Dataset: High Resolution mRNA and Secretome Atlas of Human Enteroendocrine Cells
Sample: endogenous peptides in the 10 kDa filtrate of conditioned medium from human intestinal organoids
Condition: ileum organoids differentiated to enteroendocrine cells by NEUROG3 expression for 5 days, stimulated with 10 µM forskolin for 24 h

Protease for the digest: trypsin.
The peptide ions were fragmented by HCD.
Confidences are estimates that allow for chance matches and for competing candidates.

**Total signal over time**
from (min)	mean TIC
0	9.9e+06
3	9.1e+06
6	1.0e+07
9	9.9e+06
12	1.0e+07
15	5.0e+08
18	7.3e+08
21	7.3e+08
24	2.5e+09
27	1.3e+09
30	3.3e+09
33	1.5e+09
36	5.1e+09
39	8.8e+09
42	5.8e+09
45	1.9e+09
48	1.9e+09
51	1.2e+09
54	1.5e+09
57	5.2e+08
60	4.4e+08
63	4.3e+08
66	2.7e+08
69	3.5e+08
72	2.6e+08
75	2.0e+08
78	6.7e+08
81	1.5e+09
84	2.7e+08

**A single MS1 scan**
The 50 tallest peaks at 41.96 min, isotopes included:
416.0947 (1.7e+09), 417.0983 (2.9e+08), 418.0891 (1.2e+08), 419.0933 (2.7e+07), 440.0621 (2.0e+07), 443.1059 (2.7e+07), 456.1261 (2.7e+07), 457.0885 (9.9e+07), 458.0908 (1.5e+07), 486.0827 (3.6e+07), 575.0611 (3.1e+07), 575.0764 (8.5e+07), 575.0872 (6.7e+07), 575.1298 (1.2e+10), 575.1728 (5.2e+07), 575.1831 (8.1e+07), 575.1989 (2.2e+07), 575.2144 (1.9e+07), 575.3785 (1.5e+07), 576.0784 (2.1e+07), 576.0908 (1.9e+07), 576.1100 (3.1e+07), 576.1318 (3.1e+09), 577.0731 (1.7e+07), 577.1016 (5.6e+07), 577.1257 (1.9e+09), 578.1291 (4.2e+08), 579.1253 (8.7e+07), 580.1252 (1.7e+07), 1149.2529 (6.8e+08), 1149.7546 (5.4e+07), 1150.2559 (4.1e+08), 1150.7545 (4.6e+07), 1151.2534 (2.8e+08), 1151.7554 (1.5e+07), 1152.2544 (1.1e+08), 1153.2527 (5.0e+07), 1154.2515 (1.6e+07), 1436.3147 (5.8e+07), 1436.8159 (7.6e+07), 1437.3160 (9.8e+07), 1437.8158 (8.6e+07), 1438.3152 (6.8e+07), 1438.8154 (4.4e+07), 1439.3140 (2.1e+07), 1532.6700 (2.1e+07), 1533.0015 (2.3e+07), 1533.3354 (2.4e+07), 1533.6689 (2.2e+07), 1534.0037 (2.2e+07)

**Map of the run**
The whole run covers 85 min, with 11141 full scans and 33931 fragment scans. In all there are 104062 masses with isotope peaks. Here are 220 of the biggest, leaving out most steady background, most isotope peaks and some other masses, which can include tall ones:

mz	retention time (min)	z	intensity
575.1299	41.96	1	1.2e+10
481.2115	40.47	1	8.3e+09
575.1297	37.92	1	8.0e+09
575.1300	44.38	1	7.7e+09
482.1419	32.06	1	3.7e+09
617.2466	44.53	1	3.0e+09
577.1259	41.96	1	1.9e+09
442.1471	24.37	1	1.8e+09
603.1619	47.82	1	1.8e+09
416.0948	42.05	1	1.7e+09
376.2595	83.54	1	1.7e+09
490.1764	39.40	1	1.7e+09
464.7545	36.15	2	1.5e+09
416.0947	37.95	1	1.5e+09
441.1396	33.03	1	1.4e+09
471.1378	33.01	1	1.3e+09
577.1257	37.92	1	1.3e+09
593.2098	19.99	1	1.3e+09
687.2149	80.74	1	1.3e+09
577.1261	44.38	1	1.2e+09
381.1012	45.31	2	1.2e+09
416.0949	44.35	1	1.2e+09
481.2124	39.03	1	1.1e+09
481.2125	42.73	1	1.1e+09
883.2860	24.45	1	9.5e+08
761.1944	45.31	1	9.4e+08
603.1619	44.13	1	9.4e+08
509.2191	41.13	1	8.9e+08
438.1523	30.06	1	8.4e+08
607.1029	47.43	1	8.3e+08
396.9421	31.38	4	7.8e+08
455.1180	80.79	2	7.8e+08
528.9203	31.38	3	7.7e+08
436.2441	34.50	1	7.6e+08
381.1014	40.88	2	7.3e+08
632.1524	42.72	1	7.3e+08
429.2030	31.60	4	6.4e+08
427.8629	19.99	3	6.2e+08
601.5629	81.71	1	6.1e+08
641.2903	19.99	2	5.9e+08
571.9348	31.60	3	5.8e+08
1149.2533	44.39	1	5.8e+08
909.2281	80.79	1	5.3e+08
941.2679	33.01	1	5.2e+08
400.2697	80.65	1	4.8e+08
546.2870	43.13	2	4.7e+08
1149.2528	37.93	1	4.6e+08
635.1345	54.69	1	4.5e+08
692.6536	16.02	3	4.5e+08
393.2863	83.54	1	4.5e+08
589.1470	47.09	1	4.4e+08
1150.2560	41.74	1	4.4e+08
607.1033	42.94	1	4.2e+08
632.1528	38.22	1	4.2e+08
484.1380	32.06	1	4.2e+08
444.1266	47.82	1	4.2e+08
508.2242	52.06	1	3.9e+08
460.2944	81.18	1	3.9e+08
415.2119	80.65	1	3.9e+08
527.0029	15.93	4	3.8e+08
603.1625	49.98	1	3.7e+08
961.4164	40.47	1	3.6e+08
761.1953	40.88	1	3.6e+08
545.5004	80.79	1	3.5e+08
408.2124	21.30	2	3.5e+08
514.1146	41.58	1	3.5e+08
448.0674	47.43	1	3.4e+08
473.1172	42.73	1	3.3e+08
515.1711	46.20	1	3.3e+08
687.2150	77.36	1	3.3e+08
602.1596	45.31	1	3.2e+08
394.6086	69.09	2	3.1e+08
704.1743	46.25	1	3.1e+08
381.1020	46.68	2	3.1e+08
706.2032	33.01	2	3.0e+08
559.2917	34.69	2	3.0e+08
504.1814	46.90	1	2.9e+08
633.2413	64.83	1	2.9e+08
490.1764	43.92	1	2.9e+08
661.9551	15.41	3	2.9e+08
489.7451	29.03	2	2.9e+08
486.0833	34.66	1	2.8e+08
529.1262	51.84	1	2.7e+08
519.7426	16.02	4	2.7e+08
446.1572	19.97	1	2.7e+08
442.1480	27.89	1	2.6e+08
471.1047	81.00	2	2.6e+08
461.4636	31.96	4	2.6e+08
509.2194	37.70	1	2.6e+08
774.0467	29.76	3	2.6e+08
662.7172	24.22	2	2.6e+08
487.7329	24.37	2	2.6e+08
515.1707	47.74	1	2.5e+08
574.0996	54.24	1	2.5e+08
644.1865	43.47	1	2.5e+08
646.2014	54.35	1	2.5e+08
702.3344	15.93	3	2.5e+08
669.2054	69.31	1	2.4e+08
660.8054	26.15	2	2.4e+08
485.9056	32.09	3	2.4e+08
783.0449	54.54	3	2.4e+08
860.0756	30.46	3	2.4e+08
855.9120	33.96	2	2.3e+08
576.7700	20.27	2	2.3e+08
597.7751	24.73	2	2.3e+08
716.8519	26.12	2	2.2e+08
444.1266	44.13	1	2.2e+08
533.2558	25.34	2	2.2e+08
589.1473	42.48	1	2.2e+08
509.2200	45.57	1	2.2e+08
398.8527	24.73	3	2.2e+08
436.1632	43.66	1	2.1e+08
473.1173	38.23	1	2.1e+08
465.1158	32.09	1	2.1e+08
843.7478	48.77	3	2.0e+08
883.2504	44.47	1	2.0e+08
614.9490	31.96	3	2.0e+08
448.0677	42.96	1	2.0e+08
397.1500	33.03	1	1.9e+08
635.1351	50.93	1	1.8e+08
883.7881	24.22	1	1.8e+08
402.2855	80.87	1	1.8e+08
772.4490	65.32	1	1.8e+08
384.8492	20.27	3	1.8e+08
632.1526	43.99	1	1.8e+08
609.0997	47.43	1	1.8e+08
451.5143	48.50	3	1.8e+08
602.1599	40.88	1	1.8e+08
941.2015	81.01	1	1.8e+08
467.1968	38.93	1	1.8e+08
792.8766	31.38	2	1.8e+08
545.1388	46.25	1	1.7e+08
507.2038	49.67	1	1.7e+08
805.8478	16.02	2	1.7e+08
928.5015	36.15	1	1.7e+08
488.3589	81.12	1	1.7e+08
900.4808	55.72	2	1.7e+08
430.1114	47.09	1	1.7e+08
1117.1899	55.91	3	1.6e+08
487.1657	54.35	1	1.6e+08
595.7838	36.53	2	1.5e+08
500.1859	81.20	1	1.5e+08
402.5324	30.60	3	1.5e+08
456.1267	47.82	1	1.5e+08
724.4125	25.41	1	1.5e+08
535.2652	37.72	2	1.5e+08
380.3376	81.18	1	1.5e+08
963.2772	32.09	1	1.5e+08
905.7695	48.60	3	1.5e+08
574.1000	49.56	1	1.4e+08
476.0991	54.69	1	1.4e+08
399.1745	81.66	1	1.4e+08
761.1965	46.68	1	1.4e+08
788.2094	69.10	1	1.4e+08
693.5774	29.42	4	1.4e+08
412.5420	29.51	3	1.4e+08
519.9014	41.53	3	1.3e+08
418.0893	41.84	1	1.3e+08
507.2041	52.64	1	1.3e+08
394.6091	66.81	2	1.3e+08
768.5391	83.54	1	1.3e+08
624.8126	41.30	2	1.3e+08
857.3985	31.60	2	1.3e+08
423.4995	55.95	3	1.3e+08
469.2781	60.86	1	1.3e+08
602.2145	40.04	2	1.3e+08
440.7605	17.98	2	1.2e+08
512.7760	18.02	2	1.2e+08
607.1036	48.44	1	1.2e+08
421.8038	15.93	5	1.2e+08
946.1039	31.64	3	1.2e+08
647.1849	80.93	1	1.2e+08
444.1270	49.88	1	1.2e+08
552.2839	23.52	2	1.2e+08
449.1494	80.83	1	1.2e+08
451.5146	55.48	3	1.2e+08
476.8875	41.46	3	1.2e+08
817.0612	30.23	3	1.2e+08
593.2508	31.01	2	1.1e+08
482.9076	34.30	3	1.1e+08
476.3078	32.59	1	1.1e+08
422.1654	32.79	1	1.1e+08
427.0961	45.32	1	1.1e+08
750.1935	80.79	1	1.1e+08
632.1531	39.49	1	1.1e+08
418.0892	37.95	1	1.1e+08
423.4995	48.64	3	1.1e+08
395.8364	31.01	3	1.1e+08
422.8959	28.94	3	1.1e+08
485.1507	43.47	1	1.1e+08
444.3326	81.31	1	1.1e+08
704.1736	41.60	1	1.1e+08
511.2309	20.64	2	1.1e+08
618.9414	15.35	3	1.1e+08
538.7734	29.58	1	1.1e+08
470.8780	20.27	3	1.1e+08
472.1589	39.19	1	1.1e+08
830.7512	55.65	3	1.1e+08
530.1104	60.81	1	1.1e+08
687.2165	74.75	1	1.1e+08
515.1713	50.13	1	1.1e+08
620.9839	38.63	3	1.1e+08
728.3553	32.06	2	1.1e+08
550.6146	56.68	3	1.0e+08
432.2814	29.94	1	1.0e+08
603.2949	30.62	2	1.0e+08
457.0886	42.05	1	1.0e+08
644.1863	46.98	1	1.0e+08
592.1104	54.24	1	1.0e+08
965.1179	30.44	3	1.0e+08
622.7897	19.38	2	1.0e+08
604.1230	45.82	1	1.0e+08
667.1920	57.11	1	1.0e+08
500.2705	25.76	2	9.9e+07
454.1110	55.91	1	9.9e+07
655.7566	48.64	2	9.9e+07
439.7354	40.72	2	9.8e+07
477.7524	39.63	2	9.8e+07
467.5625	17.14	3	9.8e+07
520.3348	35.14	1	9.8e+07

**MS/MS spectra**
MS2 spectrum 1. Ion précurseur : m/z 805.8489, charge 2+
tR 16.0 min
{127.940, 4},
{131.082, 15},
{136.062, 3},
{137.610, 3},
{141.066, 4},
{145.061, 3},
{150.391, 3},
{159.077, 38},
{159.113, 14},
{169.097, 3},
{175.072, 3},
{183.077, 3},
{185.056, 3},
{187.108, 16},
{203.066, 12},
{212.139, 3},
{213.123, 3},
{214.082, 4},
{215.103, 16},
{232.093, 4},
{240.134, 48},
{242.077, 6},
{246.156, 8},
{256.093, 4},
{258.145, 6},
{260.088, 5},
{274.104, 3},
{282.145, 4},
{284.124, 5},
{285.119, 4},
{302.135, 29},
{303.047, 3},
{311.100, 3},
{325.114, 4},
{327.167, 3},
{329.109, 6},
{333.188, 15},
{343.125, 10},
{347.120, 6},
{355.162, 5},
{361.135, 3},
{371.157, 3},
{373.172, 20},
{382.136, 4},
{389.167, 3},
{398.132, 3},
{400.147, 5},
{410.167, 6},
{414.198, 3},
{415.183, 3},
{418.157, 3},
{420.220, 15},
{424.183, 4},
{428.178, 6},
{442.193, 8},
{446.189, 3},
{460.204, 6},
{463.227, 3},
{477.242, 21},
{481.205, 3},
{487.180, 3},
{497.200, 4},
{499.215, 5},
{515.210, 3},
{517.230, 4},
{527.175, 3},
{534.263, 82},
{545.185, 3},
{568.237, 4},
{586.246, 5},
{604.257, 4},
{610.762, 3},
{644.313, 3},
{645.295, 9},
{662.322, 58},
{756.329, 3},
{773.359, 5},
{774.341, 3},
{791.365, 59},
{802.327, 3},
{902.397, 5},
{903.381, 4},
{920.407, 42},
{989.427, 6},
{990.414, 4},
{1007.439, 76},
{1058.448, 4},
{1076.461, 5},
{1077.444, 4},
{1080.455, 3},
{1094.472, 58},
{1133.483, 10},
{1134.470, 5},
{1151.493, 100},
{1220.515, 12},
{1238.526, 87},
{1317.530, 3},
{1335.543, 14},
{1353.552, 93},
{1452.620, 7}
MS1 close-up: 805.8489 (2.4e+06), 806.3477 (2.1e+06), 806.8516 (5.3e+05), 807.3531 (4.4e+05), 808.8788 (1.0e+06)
Possible identities:
  ASVDSGSSEEQGGSSRA 99%
Assignments:
* 131.082 = a_2
* 141.066 = b_2-H2O
* 145.061 = int. SG
* 159.077 = b_2
* 159.113 = int. SV-CO
* 169.097 = int. SV-H2O
* 175.072 = int. SS
* 185.056 = int. DS-H2O
* 187.108 = int. SV
* 203.066 = int. DS
* 214.082 = int. SGS-H2O
* 215.103 = int. VD
* 232.093 = int. SGS
* 240.134 = b_3-H2O
* 242.077 = int. DSG-H2O
* 246.156 = y_2
* 258.145 = b_3
* 260.088 = int. DSG
* 284.124 = int. SVD-H2O
* 302.135 = int. SVD
* 333.188 = y_3
* 347.120 = int. DSGS
* 355.162 = b_4-H2O
* 361.135 = int. GSSE
* 373.172 = b_4
* 389.167 = int. SVDS
* 420.220 = y_4
* 442.193 = b_5-H2O
* 460.204 = b_5
* 477.242 = y_5
* 499.215 = b_6-H2O
* 517.230 = b_6
* 534.263 = y_6
* 586.246 = b_7-H2O
* 604.257 = b_7
* 610.762 = y_13-H2O++
* 644.313 = y_7-H2O
* 645.295 = y_7-NH3
* 662.322 = y_7
* 773.359 = y_8-H2O
* 774.341 = y_8-NH3
* 791.365 = y_8
* 802.327 = b_9-H2O
* 902.397 = y_9-H2O
* 903.381 = y_9-NH3
* 920.407 = y_9
* 989.427 = y_10-H2O
* 990.414 = y_10-NH3
* 1007.439 = y_10
* 1076.461 = y_11-H2O
* 1077.444 = b_11
* 1094.472 = y_11
* 1133.483 = y_12-H2O
* 1151.493 = y_12
* 1220.515 = y_13-H2O
* 1238.526 = y_13
* 1335.543 = y_14-H2O
* 1353.552 = y_14
* 1452.620 = y_15

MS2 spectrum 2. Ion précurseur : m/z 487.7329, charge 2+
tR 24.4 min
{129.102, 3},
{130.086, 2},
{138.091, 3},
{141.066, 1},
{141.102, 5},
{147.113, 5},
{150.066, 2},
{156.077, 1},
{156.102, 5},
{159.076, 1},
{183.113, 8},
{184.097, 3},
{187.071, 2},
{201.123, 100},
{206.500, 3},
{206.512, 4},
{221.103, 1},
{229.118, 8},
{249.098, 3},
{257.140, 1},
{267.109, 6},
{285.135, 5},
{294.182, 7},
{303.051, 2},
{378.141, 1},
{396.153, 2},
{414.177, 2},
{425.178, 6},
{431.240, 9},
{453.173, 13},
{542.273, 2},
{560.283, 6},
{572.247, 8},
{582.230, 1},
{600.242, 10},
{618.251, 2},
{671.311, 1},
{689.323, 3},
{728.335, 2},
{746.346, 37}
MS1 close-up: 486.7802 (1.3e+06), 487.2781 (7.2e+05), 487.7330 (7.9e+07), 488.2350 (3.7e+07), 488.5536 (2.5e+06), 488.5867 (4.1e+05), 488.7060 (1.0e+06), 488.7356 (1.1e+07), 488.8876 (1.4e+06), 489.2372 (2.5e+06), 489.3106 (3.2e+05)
Possible identities:
  DLGEEHFK 99%
Assignments:
* 129.102 = y_1-H2O
* 130.086 = y_1-NH3
* 147.113 = y_1
* 159.076 = int. GE-CO
* 187.071 = int. GE
* 201.123 = a_2
* 229.118 = b_2
* 249.098 = int. EH-H2O
* 257.140 = int. HF-CO
* 267.109 = int. EH
* 285.135 = int. HF
* 294.182 = y_2
* 378.141 = int. EEH-H2O
* 396.153 = int. EEH
* 414.177 = int. EHF
* 431.240 = y_3
* 453.173 = int. GEEH
* 542.273 = y_4-H2O
* 560.283 = y_4
* 671.311 = y_5-H2O
* 689.323 = y_5
* 728.335 = y_6-H2O
* 746.346 = y_6

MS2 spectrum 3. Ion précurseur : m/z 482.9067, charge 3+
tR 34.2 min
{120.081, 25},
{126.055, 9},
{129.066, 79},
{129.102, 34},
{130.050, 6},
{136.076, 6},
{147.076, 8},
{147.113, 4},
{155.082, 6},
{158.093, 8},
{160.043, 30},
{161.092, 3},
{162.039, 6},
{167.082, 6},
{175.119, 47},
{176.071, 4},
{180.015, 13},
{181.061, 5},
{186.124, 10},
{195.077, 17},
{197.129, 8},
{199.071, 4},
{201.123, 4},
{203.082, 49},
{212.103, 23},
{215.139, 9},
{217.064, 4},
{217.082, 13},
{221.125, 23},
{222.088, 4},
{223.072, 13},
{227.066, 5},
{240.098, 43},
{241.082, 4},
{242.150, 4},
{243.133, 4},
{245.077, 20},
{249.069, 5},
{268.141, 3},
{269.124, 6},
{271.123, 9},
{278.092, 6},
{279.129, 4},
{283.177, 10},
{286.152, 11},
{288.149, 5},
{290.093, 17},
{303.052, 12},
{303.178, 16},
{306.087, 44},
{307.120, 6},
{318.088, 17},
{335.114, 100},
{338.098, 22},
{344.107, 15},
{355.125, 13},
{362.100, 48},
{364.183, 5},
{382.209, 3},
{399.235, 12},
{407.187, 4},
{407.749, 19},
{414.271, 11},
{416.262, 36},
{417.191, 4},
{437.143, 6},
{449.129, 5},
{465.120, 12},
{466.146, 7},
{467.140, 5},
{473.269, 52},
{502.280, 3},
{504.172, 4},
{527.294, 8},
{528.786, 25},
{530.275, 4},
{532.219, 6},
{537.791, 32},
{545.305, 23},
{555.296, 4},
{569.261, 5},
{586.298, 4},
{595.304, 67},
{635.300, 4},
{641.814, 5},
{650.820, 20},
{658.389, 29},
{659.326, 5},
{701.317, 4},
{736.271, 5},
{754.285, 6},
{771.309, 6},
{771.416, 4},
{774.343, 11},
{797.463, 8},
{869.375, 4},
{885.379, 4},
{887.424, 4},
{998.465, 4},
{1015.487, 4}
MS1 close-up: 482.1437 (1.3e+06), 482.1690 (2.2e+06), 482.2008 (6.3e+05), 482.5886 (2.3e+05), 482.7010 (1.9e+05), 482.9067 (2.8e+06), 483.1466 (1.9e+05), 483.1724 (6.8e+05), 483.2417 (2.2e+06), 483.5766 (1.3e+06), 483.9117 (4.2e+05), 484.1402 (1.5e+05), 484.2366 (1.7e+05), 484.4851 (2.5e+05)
Possible identities:
  EQDEMRLELQR 99%
Assignments:
* 158.093 = y_1-NH3
* 175.119 = y_1
* 240.098 = b_2-H2O
* 241.082 = b_2-NH3
* 286.152 = y_2-NH3
* 303.178 = y_2
* 355.125 = b_3-H2O
* 399.235 = y_3-NH3
* 407.749 = y_6++
* 416.262 = y_3
* 417.191 = int. EMR
* 473.269 = y_7++
* 527.294 = y_4-H2O
* 528.786 = y_8-H2O++
* 530.275 = int. EMRL
* 532.219 = int. DEMR
* 537.791 = y_8++
* 545.305 = y_4
* 586.298 = y_9-H2O++
* 595.304 = y_9++
* 650.820 = y_10-NH3++
* 658.389 = y_5
* 771.309 = b_6-H2O
* 797.463 = y_6-NH3
* 885.379 = b_7-NH3

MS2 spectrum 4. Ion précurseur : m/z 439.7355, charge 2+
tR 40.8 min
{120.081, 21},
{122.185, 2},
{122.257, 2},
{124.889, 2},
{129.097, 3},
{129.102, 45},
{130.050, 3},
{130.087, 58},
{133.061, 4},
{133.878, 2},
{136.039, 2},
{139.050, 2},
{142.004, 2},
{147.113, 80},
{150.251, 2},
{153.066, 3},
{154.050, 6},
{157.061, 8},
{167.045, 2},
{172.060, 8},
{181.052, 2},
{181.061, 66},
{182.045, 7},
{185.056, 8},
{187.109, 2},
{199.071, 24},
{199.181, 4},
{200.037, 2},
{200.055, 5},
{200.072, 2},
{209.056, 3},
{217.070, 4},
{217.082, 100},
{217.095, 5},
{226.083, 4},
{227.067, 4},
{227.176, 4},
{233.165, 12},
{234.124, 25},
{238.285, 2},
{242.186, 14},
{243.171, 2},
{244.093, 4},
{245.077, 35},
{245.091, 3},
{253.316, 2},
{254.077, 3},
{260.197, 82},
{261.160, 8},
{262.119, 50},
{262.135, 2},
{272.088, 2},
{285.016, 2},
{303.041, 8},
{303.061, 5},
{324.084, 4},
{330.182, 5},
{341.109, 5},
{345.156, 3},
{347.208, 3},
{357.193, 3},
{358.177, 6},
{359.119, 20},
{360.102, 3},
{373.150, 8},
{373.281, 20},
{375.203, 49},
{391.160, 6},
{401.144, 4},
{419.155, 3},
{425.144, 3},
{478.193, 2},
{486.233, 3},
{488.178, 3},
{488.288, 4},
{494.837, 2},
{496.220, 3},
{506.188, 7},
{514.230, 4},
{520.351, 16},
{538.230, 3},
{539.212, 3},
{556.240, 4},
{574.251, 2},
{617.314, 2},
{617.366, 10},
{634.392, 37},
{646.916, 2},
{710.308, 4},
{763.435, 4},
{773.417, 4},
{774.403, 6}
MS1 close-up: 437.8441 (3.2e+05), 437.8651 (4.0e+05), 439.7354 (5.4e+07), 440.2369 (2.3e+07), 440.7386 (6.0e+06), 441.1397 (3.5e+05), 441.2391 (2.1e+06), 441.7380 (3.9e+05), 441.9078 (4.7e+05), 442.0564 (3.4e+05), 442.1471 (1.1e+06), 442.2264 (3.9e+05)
Possible identities:
  DENFILK 99%
Assignments:
* 120.081 = imm F
* 129.102 = y_1-H2O
* 130.087 = y_1-NH3
* 147.113 = y_1
* 199.181 = int. IL-CO
* 217.082 = a_2
* 226.083 = int. EN-H2O
* 227.067 = b_2-H2O
* 227.176 = int. IL
* 233.165 = int. FI-CO
* 234.124 = int. NF-CO
* 242.186 = y_2-H2O
* 243.171 = y_2-NH3
* 244.093 = int. EN
* 245.077 = b_2
* 260.197 = y_2
* 261.160 = int. FI
* 262.119 = int. NF
* 341.109 = b_3-H2O
* 359.119 = b_3
* 373.150 = int. ENF-H2O
* 373.281 = y_3
* 375.203 = int. NFI
* 391.160 = int. ENF
* 478.193 = a_4
* 488.178 = b_4-H2O
* 488.288 = int. NFIL
* 506.188 = b_4
* 520.351 = y_4
* 617.366 = y_5-NH3
* 634.392 = y_5
* 763.435 = y_6

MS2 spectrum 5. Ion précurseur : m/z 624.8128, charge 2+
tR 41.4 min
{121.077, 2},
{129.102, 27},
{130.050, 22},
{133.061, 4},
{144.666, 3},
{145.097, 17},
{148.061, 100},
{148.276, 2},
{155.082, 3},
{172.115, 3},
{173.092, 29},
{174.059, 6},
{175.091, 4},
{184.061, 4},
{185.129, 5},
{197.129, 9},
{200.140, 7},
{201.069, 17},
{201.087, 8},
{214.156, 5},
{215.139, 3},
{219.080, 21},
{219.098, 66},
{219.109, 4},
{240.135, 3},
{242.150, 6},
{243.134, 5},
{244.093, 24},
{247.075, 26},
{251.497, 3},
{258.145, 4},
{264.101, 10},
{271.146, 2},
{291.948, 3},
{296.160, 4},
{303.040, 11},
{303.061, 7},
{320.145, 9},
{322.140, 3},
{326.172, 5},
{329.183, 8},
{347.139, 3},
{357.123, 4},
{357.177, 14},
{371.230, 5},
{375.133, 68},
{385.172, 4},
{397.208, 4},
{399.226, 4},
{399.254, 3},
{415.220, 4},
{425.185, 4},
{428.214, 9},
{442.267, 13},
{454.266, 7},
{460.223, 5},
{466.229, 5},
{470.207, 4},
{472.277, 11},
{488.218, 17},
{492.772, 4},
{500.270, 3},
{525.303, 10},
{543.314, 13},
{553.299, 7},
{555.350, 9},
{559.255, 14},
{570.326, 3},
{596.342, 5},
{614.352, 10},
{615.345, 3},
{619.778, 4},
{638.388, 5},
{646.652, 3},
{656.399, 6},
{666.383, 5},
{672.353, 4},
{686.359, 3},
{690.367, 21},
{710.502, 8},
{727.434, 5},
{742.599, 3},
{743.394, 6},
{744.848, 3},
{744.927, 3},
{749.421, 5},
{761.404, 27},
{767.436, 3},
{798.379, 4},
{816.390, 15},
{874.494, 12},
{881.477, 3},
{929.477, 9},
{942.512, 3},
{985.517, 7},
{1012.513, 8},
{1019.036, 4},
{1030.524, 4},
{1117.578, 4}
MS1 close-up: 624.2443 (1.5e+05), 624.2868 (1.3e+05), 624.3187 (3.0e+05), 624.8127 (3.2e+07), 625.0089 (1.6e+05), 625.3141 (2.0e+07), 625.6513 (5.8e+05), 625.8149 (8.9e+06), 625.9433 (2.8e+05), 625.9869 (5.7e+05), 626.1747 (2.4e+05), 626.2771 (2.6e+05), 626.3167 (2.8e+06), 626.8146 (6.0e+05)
Possible identities:
  MDQLAKELTAE 99%
Assignments:
* 130.050 = y_1-H2O
* 145.097 = int. TA-CO
* 148.061 = y_1
* 155.082 = int. TA-H2O
* 173.092 = int. TA
* 185.129 = int. LA
* 197.129 = int. LT-H2O
* 200.140 = int. AK
* 201.087 = y_2-H2O
* 214.156 = int. QL-CO
* 215.139 = int. LT
* 219.080 = a_2
* 219.098 = y_2
* 240.135 = int. KE-H2O
* 242.150 = int. QL
* 243.134 = int. EL
* 244.093 = int. DQ
* 247.075 = b_2
* 258.145 = int. KE
* 320.145 = y_3
* 329.183 = int. AKE
* 347.139 = a_3
* 357.123 = b_3-H2O
* 357.177 = int. DQL
* 371.230 = int. KEL
* 375.133 = b_3
* 415.220 = y_4-H2O
* 428.214 = int. DQLA
* 442.267 = int. LAKE
* 460.223 = a_4
* 470.207 = b_4-H2O
* 472.277 = int. KELT
* 488.218 = b_4
* 492.772 = y_9-H2O++
* 559.255 = b_5
* 672.353 = y_6-H2O
* 690.367 = y_6
* 743.394 = y_7-H2O
* 761.404 = y_7
* 798.379 = b_7-H2O
* 816.390 = b_7
* 874.494 = y_8
* 929.477 = b_8
* 985.517 = y_9-NH3
* 1012.513 = b_9-H2O
* 1030.524 = b_9
* 1117.578 = y_10

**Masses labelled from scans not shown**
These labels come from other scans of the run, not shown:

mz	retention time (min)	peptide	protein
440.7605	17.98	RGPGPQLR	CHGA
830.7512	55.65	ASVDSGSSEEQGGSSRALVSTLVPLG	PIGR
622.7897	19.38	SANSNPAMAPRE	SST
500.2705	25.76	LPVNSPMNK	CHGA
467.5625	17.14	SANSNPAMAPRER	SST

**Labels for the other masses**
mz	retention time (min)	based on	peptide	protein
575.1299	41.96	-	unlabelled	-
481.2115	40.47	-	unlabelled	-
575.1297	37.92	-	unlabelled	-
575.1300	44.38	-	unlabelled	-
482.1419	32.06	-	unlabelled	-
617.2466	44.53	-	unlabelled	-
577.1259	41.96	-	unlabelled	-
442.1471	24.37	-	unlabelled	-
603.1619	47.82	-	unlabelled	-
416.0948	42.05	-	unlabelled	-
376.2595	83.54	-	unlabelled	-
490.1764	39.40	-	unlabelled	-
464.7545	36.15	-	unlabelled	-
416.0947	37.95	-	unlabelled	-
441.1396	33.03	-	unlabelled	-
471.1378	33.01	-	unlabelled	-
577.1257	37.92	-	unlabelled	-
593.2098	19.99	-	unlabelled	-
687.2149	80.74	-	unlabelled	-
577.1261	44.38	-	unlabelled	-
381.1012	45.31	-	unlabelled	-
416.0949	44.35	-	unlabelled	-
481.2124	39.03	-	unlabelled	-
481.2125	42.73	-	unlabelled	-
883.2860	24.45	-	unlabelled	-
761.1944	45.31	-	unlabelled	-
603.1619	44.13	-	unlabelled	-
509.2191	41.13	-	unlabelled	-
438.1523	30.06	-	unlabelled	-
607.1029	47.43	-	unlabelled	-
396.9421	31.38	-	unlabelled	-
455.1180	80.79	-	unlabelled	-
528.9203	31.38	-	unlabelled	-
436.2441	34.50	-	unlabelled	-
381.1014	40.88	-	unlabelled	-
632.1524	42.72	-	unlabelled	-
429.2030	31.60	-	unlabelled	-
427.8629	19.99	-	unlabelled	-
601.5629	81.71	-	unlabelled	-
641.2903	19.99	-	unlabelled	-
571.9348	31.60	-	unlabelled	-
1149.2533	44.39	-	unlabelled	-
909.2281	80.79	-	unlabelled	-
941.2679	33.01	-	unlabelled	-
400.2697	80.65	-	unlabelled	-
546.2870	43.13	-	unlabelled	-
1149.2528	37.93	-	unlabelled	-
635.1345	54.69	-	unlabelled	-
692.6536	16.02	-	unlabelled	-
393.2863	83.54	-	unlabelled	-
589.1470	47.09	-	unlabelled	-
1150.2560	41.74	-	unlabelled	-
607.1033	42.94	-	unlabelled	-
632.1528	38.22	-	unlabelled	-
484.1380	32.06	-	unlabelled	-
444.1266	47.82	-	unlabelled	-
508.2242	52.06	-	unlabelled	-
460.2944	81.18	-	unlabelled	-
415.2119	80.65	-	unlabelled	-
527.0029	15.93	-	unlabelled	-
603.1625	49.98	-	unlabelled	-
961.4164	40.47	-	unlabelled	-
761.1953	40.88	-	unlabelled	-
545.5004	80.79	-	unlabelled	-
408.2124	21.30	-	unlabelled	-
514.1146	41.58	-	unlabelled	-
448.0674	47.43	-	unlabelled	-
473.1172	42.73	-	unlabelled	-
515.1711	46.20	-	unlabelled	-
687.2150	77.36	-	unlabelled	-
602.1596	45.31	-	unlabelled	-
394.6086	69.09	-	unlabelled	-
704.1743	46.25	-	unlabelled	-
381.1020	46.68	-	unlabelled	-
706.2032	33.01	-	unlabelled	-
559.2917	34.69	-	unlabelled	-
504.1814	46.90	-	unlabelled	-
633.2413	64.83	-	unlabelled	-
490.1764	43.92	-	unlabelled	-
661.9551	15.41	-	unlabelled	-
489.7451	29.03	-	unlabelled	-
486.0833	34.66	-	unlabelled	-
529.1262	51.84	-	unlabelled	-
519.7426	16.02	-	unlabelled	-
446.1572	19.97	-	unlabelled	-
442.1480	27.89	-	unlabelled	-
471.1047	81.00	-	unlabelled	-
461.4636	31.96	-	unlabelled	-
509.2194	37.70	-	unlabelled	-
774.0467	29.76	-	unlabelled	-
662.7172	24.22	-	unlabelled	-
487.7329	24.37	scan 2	DLGEEHFK	ALB of Bos taurus, a contaminant
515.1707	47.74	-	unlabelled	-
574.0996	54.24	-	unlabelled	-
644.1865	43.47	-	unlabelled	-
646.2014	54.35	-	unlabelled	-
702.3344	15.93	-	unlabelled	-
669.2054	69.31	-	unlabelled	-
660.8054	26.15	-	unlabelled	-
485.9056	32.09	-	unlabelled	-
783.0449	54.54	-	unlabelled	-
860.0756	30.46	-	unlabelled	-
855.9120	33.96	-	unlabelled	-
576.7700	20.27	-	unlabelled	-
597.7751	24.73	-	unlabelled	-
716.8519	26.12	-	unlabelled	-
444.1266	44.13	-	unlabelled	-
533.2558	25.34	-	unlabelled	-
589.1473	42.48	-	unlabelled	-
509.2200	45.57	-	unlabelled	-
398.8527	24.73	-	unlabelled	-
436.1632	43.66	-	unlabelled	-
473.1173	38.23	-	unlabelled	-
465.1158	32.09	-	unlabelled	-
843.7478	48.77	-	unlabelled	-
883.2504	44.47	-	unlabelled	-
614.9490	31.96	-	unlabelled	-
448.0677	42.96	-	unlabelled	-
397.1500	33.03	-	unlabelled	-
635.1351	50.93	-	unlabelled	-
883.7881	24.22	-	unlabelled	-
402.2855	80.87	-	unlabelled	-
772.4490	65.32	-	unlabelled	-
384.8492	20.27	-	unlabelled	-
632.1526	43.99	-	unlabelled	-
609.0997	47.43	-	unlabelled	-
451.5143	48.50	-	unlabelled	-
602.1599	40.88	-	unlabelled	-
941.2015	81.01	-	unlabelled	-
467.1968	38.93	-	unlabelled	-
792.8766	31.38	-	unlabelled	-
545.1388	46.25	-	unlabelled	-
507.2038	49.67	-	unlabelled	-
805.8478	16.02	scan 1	ASVDSGSSEEQGGSSRA	PIGR
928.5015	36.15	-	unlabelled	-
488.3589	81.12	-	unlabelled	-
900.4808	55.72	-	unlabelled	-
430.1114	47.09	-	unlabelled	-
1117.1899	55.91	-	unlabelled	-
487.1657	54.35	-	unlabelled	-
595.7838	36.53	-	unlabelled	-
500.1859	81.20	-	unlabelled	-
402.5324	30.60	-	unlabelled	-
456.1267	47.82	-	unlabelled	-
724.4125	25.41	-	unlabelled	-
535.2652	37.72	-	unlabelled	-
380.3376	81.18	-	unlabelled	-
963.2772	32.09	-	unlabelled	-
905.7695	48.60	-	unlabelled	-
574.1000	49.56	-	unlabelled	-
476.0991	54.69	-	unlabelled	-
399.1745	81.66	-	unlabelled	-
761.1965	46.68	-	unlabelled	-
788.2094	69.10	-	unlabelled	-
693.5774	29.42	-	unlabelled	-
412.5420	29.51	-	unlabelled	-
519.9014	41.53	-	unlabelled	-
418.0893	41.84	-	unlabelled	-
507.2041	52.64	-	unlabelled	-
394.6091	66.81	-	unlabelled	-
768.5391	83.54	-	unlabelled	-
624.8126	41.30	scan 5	MDQLAKELTAE	CHGA
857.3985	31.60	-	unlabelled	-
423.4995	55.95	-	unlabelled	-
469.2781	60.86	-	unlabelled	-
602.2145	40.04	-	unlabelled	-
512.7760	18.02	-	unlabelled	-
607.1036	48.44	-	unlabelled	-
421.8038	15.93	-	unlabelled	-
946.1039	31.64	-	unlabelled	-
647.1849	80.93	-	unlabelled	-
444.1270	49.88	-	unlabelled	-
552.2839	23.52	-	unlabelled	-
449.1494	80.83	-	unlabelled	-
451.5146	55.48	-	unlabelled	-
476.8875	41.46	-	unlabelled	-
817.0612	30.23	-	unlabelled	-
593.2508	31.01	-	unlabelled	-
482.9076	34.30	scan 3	EQDEMRLELQR	SST
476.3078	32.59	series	likely a PEG-type polymer or detergent, one of a series 44.026 Da apart in neutral mass	-
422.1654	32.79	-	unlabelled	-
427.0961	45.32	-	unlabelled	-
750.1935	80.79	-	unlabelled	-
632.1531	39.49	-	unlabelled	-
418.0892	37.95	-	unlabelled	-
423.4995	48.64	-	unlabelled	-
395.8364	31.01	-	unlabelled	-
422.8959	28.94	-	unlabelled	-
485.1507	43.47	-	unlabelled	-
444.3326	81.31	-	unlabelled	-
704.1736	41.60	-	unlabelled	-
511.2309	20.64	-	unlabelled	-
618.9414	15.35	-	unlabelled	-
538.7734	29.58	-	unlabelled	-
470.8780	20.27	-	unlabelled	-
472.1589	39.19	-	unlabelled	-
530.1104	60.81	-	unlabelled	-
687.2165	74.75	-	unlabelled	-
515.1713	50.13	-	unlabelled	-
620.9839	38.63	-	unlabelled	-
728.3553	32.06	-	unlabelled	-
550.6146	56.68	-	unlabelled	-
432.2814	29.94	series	likely a PEG-type polymer or detergent, one of a series 44.026 Da apart in neutral mass	-
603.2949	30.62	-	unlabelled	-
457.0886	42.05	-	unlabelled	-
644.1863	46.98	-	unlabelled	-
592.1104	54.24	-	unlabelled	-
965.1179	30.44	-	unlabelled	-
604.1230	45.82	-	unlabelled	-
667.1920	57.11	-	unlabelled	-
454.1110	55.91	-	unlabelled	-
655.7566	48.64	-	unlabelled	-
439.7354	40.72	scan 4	DENFILK	PPIA (or a close relative)
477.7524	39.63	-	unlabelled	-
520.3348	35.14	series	likely a PEG-type polymer or detergent, one of a series 44.026 Da apart in neutral mass	-

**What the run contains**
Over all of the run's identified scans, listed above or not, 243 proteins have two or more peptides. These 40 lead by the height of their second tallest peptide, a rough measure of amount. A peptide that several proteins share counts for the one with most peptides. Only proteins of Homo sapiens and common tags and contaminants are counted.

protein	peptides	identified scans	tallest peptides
Chromogranin-A (CHGA, P10645)	124	373	1.3e+08 1.2e+08 9.9e+07
Polymeric immunoglobulin receptor (PIGR, P01833)	26	44	1.7e+08 1.1e+08 6.0e+07
Somatostatin (SST, P61278)	24	79	1.1e+08 1.0e+08 9.8e+07
Albumin (ALB, P02769, Bos taurus), a common contaminant	75	136	2.6e+08 7.9e+07 7.8e+07
Glyceraldehyde-3-phosphate dehydrogenase (GAPDH, P04406)	47	115	8.5e+07 7.2e+07 2.8e+07
Secretogranin-1 (CHGB, P05060)	38	57	9.6e+07 5.9e+07 1.2e+07
Actin, cytoplasmic 2 (ACTG1, P63261) (or a close relative)	74	212	5.6e+07 5.6e+07 4.7e+07
Keratin, type I cytoskeletal 18 (KRT18, P05783)	38	51	3.7e+07 3.3e+07 2.6e+07
Keratin, type II cytoskeletal 8 (KRT8, P05787)	62	109	2.7e+07 2.0e+07 1.9e+07
Elongation factor 1-alpha 1 (EEF1A1, P68104) (or a close relative)	21	29	2.1e+07 1.9e+07 6.9e+06
Tropomyosin alpha-4 chain (TPM4, P67936)	3	3	2.1e+07 1.8e+07 5.8e+06
Noggin (NOG, Q13253)	12	32	3.5e+07 1.6e+07 1.3e+07
Heat shock protein HSP 90-beta (HSP90AB1, P08238)	33	44	1.9e+07 1.5e+07 1.4e+07
Phosphoglycerate kinase 1 (PGK1, P00558)	26	50	1.7e+07 1.4e+07 6.9e+06
Histone H1.5 (H1-5, P16401)	18	44	1.3e+07 1.3e+07 9.7e+06
Peptidyl-prolyl cis-trans isomerase A (PPIA, P62937)	15	25	9.8e+07 1.3e+07 1.1e+07
Pro-glucagon (GCG, P01275)	17	43	2.0e+07 1.1e+07 1.0e+07
Neuroendocrine protein 7B2 (SCG5, P05408)	11	19	2.7e+07 1.1e+07 5.1e+06
Keratin, type I cytoskeletal 19 (KRT19, P08727)	37	50	4.7e+07 1.0e+07 8.3e+06
Heat shock protein HSP 90-alpha (HSP90AA1, P07900)	9	12	1.5e+07 1.0e+07 5.0e+06
Tubulin alpha-1A chain (TUBA1A, Q71U36) (or a close relative)	24	53	1.0e+07 9.6e+06 7.7e+06
Myosin-9 (MYH9, P35579)	34	47	1.3e+07 9.5e+06 8.9e+06
Growth/differentiation factor 15 (GDF15, Q99988)	12	28	1.3e+07 9.4e+06 8.2e+06
L-lactate dehydrogenase B chain (LDHB, P07195)	11	16	1.1e+07 9.3e+06 4.5e+06
Keratin, type I cytoskeletal 20 (KRT20, P35900)	12	14	2.3e+07 9.3e+06 7.2e+06
Alpha-enolase (ENO1, P06733)	36	60	1.0e+07 9.1e+06 8.3e+06
Chloride intracellular channel protein 1 (CLIC1, O00299)	6	10	9.3e+06 8.6e+06 5.0e+06
Apolipoprotein A-I (APOA1, P15497, Bos taurus), a common contaminant	18	21	1.1e+07 8.3e+06 7.7e+06
Pyruvate kinase PKM (PKM, P14618)	65	128	1.5e+07 8.1e+06 7.0e+06
Transitional endoplasmic reticulum ATPase (VCP, P55072)	8	11	1.2e+07 7.7e+06 2.0e+06
14-3-3 protein theta (YWHAQ, P27348)	7	10	8.2e+07 7.7e+06 1.8e+06
Tubulin beta-4B chain (TUBB4B, P68371)	29	44	1.8e+07 7.6e+06 7.4e+06
Catalase (CAT, P00432, Bos taurus), a common contaminant	29	35	1.1e+07 7.1e+06 6.0e+06
Peroxiredoxin-1 (PRDX1, Q06830)	6	8	1.7e+07 6.8e+06 4.6e+06
Adenosylhomocysteinase (AHCY, P23526)	12	14	9.1e+06 6.3e+06 2.4e+06
Villin-1 (VIL1, P09327)	23	25	2.3e+07 6.1e+06 4.4e+06
Adenine phosphoribosyltransferase (APRT, P07741)	3	3	1.3e+07 6.1e+06 1.6e+06
Histone H1.0 (H1-0, P07305)	5	7	3.5e+07 5.8e+06 1.0e+06
14-3-3 protein zeta/delta (YWHAZ, P63104)	4	7	2.5e+07 5.8e+06 6.2e+05
X-ray repair cross-complementing protein 6 (XRCC6, P12956)	11	14	6.4e+06 5.6e+06 1.8e+06